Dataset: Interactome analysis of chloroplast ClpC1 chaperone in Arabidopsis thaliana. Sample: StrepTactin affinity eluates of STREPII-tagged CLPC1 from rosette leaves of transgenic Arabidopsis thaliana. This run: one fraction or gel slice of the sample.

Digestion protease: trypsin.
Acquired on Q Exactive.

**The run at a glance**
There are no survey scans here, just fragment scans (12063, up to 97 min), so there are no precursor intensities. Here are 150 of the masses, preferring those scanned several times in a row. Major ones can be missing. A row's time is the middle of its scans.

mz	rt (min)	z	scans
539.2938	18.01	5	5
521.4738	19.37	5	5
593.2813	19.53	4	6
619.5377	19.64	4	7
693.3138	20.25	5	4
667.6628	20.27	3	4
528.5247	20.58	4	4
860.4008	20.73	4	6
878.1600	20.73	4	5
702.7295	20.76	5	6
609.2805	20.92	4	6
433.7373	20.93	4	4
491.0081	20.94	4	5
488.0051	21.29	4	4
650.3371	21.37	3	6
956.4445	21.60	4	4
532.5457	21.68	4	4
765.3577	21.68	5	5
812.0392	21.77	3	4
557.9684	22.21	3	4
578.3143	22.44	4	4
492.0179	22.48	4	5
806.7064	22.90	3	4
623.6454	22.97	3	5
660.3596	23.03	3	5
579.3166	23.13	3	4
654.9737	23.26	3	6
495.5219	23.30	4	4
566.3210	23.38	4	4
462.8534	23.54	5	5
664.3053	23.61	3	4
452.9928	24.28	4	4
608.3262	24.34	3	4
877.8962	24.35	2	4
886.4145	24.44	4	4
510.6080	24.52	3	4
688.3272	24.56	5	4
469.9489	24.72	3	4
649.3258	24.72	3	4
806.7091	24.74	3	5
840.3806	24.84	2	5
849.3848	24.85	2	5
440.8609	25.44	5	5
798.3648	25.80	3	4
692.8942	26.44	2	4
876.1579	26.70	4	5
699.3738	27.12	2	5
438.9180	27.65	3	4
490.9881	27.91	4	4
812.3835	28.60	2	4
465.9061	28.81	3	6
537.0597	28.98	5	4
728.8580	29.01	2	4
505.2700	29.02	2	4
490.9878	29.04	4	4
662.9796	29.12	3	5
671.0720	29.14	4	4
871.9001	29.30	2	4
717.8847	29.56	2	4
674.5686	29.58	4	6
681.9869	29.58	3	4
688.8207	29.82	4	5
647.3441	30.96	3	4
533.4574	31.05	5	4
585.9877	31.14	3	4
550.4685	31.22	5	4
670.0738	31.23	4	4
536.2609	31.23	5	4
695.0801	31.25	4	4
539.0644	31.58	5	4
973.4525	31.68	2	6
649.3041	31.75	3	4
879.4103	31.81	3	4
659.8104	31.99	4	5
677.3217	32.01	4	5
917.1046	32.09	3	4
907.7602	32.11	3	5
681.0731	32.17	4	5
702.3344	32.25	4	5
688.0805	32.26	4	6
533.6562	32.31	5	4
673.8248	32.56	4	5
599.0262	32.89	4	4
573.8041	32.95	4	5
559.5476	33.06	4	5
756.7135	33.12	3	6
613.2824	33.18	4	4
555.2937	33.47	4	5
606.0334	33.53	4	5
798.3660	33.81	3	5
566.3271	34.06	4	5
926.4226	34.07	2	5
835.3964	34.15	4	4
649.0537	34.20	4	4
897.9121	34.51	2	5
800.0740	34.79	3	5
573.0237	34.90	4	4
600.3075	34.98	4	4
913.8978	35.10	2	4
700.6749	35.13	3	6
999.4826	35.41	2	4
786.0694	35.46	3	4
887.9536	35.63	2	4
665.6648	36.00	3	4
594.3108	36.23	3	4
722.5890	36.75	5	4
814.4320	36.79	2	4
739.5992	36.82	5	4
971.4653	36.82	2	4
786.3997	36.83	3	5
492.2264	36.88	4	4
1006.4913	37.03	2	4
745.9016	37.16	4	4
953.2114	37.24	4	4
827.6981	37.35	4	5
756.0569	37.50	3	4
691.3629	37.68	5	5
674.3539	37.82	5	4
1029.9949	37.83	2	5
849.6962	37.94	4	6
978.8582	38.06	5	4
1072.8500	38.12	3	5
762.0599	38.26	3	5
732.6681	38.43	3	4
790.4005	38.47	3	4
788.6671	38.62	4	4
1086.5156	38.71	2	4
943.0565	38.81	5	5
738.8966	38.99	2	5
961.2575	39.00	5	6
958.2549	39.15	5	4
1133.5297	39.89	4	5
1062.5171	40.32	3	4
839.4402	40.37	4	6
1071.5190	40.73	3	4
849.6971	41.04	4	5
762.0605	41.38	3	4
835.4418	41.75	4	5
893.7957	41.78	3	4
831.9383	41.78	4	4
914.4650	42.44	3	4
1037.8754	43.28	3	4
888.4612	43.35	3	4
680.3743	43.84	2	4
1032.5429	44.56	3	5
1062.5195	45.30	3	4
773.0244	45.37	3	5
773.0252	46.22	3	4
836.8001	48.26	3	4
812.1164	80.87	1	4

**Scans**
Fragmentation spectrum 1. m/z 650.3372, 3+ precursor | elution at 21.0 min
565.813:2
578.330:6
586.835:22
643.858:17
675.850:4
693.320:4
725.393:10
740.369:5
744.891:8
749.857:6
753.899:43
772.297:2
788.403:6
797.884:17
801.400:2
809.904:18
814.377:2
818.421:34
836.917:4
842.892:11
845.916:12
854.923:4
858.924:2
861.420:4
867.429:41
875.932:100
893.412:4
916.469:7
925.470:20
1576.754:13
Proposed peptide: VVDEGYNPSYGARPLRR 0.99
Protein: Chaperone protein ClpC1, chloroplastic (CLPC1, Q9FI56)
Annotation:
mz,ion
586.835,y10++
643.858,y11++
725.393,y12++
753.899,y13++
818.421,y14++
875.932,y15++
925.470,y16++
809.904,b15++
744.891,y13-H2O++
867.429,y15-NH3++
916.469,y16-H2O++

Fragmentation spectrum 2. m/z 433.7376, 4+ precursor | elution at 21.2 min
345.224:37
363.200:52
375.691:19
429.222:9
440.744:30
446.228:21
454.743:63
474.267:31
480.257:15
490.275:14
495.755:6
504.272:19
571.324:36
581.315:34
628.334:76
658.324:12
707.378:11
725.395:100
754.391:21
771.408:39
Proposed peptide: KYHASAIHVPGPEVAR 0.99
Protein: Nitrilase 1 (NIT1, P32961)
Annotation:
mz,ion
345.224,y3
474.267,y4
571.324,y5
628.334,y6
725.395,y7
363.200,y7++
429.222,b3
658.324,b6
771.408,b7
454.743,b8++
504.272,b9++
581.315,b11++
707.378,y7-H2O
754.391,b7-NH3
446.228,b8-NH3++
495.755,b9-NH3++

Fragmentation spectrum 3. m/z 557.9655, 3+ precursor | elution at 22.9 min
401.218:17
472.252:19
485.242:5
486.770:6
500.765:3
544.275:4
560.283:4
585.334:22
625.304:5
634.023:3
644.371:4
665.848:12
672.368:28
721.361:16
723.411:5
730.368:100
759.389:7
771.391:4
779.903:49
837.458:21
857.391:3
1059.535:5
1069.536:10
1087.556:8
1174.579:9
Proposed peptide: LVERPQNYSLAPER 0.99
Protein: Coatomer subunit beta-2 (At4g31490, Q9SV20) (or a close relative)
Annotation:
mz,ion
401.218,y3
472.252,y4
585.334,y5
672.368,y6
1174.579,y10
665.848,y11++
730.368,y12++
779.903,y13++
723.411,b6
837.458,b7
500.765,b8++
1087.556,b9
544.275,b9++
721.361,y12-H2O++
771.391,y13-NH3++
1069.536,b9-H2O

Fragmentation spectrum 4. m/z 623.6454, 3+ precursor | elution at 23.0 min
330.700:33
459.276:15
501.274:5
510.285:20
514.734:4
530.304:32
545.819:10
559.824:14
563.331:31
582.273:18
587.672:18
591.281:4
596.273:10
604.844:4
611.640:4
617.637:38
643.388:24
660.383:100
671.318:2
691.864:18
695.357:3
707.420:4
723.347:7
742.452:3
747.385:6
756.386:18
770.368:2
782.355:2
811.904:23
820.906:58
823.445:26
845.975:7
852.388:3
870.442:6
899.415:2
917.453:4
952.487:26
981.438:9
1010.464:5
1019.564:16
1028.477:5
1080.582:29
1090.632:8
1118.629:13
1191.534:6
Proposed peptide: EVEEC[Propionamide]KKEYPGAFIR 0.90
Protein: Ribulose bisphosphate carboxylase small subunit 2B, chloroplastic (RBCS-2B, P10797) (or a close relative)
Annotation:
mz,ion
563.331,y5
660.383,y6
823.445,y7
952.487,y8
1080.582,y9
604.844,y10++
691.864,y11++
756.386,y12++
820.906,y13++
870.442,y14++
747.385,y12-H2O++
811.904,y13-H2O++
1028.477,b8-H2O
514.734,b8-H2O++
1191.534,b9-H2O
596.273,b9-H2O++
782.355,b13-H2O++
617.637,p-H2O+++

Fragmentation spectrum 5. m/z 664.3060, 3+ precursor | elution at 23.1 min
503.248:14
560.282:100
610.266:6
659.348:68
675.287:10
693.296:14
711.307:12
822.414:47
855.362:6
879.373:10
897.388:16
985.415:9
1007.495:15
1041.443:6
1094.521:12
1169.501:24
Proposed peptide: [Formyl]-NAHSATTWSGQYVGGAEAR 0.30 / NAHS[Formyl]ATTWSGQYVGGAEAR 0.25 / NAHSAT[Formyl]TWSGQYVGGAEAR 0.20 / NAHSATT[Formyl]WSGQYVGGAEAR 0.05
Protein: Streptavidin (P22629, Streptomyces avidinii), a common contaminant
Annotation, assuming the first:
mz,ion
560.282,y6
659.348,y7
822.414,y8
1007.495,y10
1094.521,y11
610.266,b6
711.307,b7
897.388,b8
1041.443,b10
1169.501,b11
693.296,b7-H2O
879.373,b8-H2O

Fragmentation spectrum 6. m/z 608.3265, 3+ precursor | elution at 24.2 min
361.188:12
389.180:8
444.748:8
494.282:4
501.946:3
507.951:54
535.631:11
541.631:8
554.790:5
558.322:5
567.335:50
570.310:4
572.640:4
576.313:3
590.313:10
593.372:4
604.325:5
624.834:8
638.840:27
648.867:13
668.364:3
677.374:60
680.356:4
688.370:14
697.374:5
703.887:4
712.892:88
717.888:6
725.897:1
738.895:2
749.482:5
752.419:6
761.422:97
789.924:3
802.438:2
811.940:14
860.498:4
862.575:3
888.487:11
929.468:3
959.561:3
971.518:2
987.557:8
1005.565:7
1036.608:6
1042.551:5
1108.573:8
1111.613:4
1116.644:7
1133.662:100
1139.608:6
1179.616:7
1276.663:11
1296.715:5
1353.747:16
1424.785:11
Proposed peptide: AETPAGYPC[Propionamide]IRPIHVK 0.90
Protein: Germin-like protein subfamily 3 member 1 (GLP1, P94040)
Annotation:
mz,ion
593.372,y5
749.482,y6
862.575,y7
1036.608,y8
1133.662,y9
567.335,y9++
1296.715,y10
648.867,y10++
1353.747,y11
677.374,y11++
1424.785,y12
712.892,y12++
761.422,y13++
507.951,y13+++
811.940,y14++
541.631,y14+++
1116.644,y9-NH3
389.180,internal PAGY

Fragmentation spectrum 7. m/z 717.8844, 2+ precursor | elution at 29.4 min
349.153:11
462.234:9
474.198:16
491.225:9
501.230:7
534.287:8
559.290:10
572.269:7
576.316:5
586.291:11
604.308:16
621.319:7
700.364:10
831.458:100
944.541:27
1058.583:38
Proposed peptide: AASFNIIPSSTGAAK 0.90
Protein: Glyceraldehyde-3-phosphate dehydrogenase GAPC2, cytosolic (GAPC2, Q9FX54) (or a close relative)
Annotation:
mz,ion
534.287,y6
621.319,y7
831.458,y9
944.541,y10
1058.583,y11
491.225,b5
604.308,b6
474.198,b5-NH3
700.364,b7-NH3
576.316,a6
349.153,internal SFN
462.234,internal SFNI
501.230,internal PSSTGA

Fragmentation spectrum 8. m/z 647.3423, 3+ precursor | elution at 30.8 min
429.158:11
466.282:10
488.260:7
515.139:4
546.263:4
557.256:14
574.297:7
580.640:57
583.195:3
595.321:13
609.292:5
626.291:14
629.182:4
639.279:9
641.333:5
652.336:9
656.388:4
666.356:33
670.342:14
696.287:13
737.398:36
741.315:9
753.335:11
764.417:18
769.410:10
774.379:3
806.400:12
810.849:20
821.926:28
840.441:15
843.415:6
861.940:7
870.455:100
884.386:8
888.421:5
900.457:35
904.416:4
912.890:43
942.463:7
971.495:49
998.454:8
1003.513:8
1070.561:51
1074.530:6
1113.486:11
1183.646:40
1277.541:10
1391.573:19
Proposed peptide: SLPDSEKIVAYAAEYRK 0.99
Protein: Glutathione S-transferase U20 (GSTU20, Q8L7C9)
Annotation:
mz,ion
466.282,y3
595.321,y4
666.356,y5
737.398,y6
900.457,y7
971.495,y8
1070.561,y9
1183.646,y10
764.417,y13++
821.926,y14++
580.640,y15+++
870.455,b8
861.940,y15-NH3++
641.333,p-H2O+++
557.256,internal PDSEK
670.342,internal PDSEKI
Looks chimeric with: IGFDLDYDEKDSSYNR (3+), giving y5 626.291, y6 741.315, y8 998.454, y9 1113.486, y11 1391.573

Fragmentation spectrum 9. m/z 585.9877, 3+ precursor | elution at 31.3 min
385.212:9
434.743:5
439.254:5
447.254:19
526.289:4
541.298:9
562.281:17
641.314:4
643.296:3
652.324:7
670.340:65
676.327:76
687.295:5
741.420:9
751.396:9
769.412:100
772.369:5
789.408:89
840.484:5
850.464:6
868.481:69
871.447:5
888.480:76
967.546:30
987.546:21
Proposed peptide: KDSPLEVVVLNDSGGVK 0.99
Protein: Glyceraldehyde-3-phosphate dehydrogenase GAPB, chloroplastic (GAPB, P25857)
Annotation:
mz,ion
447.254,y5
562.281,y6
676.327,y7
789.408,y8
888.480,y9
987.546,y10
541.298,b5
670.340,b6
769.412,b7
385.212,b7++
868.481,b8
434.743,b8++
967.546,b9
871.447,y9-NH3
652.324,b6-H2O
751.396,b7-H2O
850.464,b8-H2O
840.484,a8
439.254,internal PLEV

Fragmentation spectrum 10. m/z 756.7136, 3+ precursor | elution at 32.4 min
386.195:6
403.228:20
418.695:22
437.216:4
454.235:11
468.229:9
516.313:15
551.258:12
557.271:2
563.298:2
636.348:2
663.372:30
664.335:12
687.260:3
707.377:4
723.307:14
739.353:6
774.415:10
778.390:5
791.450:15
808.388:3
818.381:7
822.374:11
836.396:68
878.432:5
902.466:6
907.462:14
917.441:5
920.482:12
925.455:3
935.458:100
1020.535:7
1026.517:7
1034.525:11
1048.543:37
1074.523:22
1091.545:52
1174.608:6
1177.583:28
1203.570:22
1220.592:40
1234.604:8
Proposed peptide: LHHLHHC[Carbamidomethyl]RENQC[Carbamidomethyl]TSVLVK 0.35
Protein: hypothetical protein (AT9943_LOCUS14510, A0A7G2EU65), if the peptide is right
Annotation:
mz,ion
1048.543,y9
1177.583,y10
935.458,b7
468.229,b7++
1091.545,b8
1220.592,b9
917.441,b7-H2O
1074.523,b8-NH3
1203.570,b9-NH3

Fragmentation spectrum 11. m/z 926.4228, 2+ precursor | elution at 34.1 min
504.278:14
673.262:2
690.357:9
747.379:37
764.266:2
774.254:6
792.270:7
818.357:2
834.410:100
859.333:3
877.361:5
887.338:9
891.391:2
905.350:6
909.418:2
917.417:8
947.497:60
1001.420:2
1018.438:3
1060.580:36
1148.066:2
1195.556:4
Proposed peptide: DSKYNC[Carbamidomethyl]HLMENIEAK 0.45
Protein: Isopentenyl-diphosphate Delta-isomerase II, chloroplastic (IPP2, Q42553), if the peptide is right
Annotation:
mz,ion
834.410,y7
947.497,y8
905.350,b7
1018.438,b8
887.338,b7-H2O
1001.420,b8-NH3
877.361,a7
917.417,p-H2O++

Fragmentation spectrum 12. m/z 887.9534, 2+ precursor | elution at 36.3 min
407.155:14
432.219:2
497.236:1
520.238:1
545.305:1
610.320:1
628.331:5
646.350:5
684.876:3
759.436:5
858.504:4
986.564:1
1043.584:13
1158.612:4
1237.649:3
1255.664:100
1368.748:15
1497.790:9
Proposed peptide: NYELPDGQVITIGAER 0.99
Protein: Actin-8 (ACT8, Q96293) (or a close relative)
Annotation:
mz,ion
432.219,y4
545.305,y5
646.350,y6
759.436,y7
858.504,y8
986.564,y9
1043.584,y10
1158.612,y11
1255.664,y12
628.331,y12++
1368.748,y13
684.876,y13++
1497.790,y14
407.155,b3
520.238,b4
1237.649,y12-H2O
497.236,internal PDGQV
610.320,internal PDGQVI

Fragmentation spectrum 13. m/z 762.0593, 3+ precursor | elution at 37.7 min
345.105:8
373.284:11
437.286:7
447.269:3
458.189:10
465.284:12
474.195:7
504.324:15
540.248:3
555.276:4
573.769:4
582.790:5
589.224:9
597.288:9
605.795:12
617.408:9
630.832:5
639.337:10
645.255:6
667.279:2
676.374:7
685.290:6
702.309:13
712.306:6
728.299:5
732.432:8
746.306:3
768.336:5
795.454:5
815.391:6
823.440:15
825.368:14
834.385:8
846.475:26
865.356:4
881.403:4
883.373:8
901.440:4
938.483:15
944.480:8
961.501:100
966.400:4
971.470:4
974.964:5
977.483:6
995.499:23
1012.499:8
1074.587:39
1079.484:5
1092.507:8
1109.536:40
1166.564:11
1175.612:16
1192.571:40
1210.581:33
Proposed peptide: IITHPNFN[Deamidated]GNTLDNDIMLIK 0.98
Protein: Trypsin (P00761, Sus scrofa), a common contaminant
Annotation:
mz,ion
373.284,y3
504.324,y4
617.408,y5
732.432,y6
846.475,y7
961.501,y8
1074.587,y9
1175.612,y10
465.284,b4
676.374,b6
823.440,b7
938.483,b8
995.499,b9
1109.536,b10
555.276,b10++
1210.581,b11
605.795,b11++
834.385,b15++
944.480,y8-NH3
901.440,y16-H2O++
447.269,b4-H2O
977.483,b9-H2O
1092.507,b10-NH3
1192.571,b11-H2O
597.288,b11-NH3++
825.368,b15-H2O++
437.286,a4
795.454,a7
345.105,internal DND
458.189,internal LDND
474.195,internal PNFN[Deamidated]

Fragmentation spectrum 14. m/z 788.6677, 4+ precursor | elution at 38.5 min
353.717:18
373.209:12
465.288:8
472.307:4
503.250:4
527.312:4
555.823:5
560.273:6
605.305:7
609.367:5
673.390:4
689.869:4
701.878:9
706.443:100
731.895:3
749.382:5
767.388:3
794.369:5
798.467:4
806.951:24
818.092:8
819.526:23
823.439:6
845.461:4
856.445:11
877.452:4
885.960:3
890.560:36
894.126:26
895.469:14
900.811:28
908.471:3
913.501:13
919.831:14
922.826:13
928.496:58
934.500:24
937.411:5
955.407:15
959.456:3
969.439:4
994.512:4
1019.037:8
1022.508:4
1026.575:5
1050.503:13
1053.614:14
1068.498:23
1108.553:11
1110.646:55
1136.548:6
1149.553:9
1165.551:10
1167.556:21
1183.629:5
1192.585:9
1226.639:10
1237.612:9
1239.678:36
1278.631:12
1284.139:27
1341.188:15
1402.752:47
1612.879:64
Proposed peptide: TTGIVLDSGDGVSHTVPIYEGYALPHAILR 0.90
Protein: Actin-7 (ACT7, P53492) (or a close relative)
Annotation:
mz,ion
706.443,y6
353.717,y6++
819.526,y7
890.560,y8
1053.614,y9
527.312,y9++
1110.646,y10
555.823,y10++
1239.678,y11
1402.752,y12
701.878,y12++
1612.879,y14
806.951,y14++
1019.037,y18++
1226.639,y23++
818.092,y23+++
1284.139,y24++
856.445,y24+++
373.209,b4
959.456,b10
894.126,b26+++
503.250,internal PIYE
560.273,internal PIYEG

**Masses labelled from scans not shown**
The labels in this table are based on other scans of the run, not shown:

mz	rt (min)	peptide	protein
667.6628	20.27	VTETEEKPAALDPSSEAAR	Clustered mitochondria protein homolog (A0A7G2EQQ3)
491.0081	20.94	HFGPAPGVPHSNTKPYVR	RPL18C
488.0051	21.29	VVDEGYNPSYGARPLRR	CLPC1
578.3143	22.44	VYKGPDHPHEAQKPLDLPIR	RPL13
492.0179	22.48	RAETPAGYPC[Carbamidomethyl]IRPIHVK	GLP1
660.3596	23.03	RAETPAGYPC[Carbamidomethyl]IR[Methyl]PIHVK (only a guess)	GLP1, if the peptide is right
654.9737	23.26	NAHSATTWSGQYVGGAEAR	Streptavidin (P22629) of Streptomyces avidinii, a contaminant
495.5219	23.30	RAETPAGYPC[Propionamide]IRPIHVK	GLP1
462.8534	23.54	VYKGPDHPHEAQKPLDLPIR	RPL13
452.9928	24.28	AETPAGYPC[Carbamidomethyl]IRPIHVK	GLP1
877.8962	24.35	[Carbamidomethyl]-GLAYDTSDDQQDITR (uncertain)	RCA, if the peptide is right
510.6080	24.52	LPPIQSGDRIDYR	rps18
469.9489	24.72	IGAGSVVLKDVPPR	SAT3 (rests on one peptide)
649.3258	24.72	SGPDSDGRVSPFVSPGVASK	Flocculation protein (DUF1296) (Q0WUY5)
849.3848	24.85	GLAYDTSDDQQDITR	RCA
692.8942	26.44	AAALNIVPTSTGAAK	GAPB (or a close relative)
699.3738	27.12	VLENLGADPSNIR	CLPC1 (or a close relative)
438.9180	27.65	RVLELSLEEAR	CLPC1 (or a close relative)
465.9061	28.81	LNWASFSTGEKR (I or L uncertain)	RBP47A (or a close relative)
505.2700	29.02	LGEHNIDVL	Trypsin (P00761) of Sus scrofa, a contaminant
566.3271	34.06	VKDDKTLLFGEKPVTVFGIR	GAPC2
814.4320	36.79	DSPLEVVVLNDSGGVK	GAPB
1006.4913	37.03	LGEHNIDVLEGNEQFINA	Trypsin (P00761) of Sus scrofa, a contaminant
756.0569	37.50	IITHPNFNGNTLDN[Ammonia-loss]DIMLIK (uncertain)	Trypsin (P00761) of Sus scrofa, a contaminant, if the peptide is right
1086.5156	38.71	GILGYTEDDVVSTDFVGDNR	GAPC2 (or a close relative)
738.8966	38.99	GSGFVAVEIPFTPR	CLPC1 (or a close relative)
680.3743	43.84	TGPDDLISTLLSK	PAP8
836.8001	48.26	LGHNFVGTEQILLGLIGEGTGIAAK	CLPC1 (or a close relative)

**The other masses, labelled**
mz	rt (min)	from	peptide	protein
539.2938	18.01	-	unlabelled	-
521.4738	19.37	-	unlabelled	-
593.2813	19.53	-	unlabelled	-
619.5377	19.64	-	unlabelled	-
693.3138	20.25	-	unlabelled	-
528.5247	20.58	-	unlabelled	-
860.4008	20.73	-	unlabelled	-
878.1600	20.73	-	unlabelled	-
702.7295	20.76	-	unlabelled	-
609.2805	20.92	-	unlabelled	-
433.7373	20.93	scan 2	KYHASAIHVPGPEVAR	NIT1
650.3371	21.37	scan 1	VVDEGYNPSYGARPLRR	CLPC1
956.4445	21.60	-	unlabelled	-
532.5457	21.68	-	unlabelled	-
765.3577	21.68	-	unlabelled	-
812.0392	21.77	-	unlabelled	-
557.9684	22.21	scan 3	LVERPQNYSLAPER	At4g31490 (or a close relative)
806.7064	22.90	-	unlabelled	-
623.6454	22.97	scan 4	EVEEC[Propionamide]KKEYPGAFIR	RBCS-2B (or a close relative)
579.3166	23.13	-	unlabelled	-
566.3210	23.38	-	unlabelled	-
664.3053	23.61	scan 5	[Formyl]-NAHSATTWSGQYVGGAEAR (site uncertain)	Streptavidin (P22629) of Streptomyces avidinii, a contaminant
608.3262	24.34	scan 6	AETPAGYPC[Propionamide]IRPIHVK	GLP1
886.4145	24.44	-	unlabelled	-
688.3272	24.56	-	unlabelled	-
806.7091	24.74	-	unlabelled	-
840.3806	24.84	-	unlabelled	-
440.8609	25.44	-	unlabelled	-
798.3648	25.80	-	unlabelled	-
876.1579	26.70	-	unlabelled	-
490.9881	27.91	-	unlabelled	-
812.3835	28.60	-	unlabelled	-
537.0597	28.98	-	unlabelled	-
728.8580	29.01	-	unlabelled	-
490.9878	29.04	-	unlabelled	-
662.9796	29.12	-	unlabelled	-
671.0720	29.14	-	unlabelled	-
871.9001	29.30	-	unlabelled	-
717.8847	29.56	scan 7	AASFNIIPSSTGAAK	GAPC2 (or a close relative)
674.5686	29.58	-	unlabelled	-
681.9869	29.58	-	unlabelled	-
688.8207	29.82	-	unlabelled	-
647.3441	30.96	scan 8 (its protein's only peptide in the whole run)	SLPDSEKIVAYAAEYRK	GSTU20 (rests on one peptide)
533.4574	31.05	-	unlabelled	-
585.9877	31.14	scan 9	KDSPLEVVVLNDSGGVK	GAPB
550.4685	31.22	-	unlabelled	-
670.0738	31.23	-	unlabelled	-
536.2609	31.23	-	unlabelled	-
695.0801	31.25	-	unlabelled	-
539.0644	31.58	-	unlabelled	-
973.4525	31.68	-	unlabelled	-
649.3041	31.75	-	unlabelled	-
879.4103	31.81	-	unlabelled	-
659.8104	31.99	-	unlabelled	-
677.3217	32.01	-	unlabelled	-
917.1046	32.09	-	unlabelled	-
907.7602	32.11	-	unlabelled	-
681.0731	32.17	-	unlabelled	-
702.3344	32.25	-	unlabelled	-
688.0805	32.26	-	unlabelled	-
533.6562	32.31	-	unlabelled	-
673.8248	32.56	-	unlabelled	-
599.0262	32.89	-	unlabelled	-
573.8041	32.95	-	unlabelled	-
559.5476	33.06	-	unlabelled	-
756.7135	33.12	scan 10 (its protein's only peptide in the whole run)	LHHLHHC[Carbamidomethyl]RENQC[Carbamidomethyl]TSVLVK (only a guess)	hypothetical protein (A0A7G2EU65), if the peptide is right (rests on one peptide)
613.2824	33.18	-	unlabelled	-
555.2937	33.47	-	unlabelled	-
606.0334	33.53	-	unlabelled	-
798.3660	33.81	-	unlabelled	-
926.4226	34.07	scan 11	DSKYNC[Carbamidomethyl]HLMENIEAK (only a guess)	IPP2, if the peptide is right
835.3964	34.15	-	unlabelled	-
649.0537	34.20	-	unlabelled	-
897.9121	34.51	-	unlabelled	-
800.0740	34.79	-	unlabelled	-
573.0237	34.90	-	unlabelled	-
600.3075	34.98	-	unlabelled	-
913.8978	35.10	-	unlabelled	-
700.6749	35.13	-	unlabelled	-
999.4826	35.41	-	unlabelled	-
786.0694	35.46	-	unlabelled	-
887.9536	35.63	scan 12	NYELPDGQVITIGAER	ACT8 (or a close relative)
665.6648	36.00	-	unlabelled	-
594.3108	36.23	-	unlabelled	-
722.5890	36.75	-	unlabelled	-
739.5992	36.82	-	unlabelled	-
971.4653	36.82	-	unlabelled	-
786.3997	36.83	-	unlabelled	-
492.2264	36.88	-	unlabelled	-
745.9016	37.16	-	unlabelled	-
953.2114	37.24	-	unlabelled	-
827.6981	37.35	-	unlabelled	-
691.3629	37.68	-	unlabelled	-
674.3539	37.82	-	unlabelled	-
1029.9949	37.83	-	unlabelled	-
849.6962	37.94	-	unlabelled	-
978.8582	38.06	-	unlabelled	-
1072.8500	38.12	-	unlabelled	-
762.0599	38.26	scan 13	IITHPNFN[Deamidated]GNTLDNDIMLIK	Trypsin (P00761) of Sus scrofa, a contaminant
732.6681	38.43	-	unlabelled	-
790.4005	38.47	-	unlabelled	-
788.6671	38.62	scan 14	TTGIVLDSGDGVSHTVPIYEGYALPHAILR	ACT7 (or a close relative)
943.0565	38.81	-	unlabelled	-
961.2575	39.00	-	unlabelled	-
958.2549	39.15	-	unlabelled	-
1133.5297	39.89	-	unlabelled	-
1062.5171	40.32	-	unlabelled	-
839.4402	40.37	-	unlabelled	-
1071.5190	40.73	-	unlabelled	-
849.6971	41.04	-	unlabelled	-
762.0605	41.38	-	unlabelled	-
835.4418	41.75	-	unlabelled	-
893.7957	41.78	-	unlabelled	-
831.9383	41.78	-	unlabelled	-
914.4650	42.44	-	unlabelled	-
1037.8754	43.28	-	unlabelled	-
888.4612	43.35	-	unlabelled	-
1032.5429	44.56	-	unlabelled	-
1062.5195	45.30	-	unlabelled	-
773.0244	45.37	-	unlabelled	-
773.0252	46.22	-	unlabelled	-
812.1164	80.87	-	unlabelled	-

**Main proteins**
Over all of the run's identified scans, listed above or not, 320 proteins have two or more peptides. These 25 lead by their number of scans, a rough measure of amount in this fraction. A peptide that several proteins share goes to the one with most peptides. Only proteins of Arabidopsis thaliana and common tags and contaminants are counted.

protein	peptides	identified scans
Chaperone protein ClpC1, chloroplastic (CLPC1, Q9FI56)	54	291
Trypsin (P00761, Sus scrofa), a common contaminant	25	232
Ribulose bisphosphate carboxylase/oxygenase activase, chloroplastic (RCA, P10896)	25	62
Polyadenylate-binding protein RBP47A (RBP47A, F4I3B3)	12	46
Glyceraldehyde-3-phosphate dehydrogenase GAPB, chloroplastic (GAPB, P25857)	20	43
ATP synthase subunit alpha, chloroplastic (atpA, P56757)	22	41
Streptavidin (P22629, Streptomyces avidinii), a common contaminant	9	38
Glyceraldehyde-3-phosphate dehydrogenase GAPC2, cytosolic (GAPC2, Q9FX54)	21	37
Germin-like protein subfamily 3 member 1 (GLP1, P94040)	4	35
Flocculation protein (DUF1296) (At3g07660, Q0WUY5)	16	32
Nitrilase 1 (NIT1, P32961)	12	31
Elongation factor Tu, chloroplastic (TUFA, P17745)	14	29
Ribulose bisphosphate carboxylase small subunit 1A, chloroplastic (RBCS-1A, P10795)	12	29
Glyceraldehyde-3-phosphate dehydrogenase GAPA1, chloroplastic (GAPA1, P25856)	16	27
Beta carbonic anhydrase 1, chloroplastic (BCA1, P27140)	15	26
Elongation factor 1-alpha 1 (A1, P0DH99)	11	26
Single-stranded DNA-binding protein WHY2, mitochondrial (WHY2, Q8VYF7)	10	23
Large ribosomal subunit protein uL13c (RPL13, Q9SYL9)	6	23
Oxygen-evolving enhancer protein 3-1, chloroplastic (PSBQ1, Q9XFT3)	12	21
Ribulose bisphosphate carboxylase small subunit 2B, chloroplastic (RBCS-2B, P10797) (or a close relative)	8	21
Protein LIGHT-DEPENDENT SHORT HYPOCOTYLS 10 (LSH10, Q9S7R3)	7	18
hypothetical protein (At1g75460, A0A178W5M9)	10	17
Clustered mitochondria protein homolog (AT9943_LOCUS13402, A0A7G2EQQ3)	8	16
At2g20550 (At2g20550, Q9SIL4)	8	15
Protease Do-like 1, chloroplastic (DEGP1, O22609)	9	14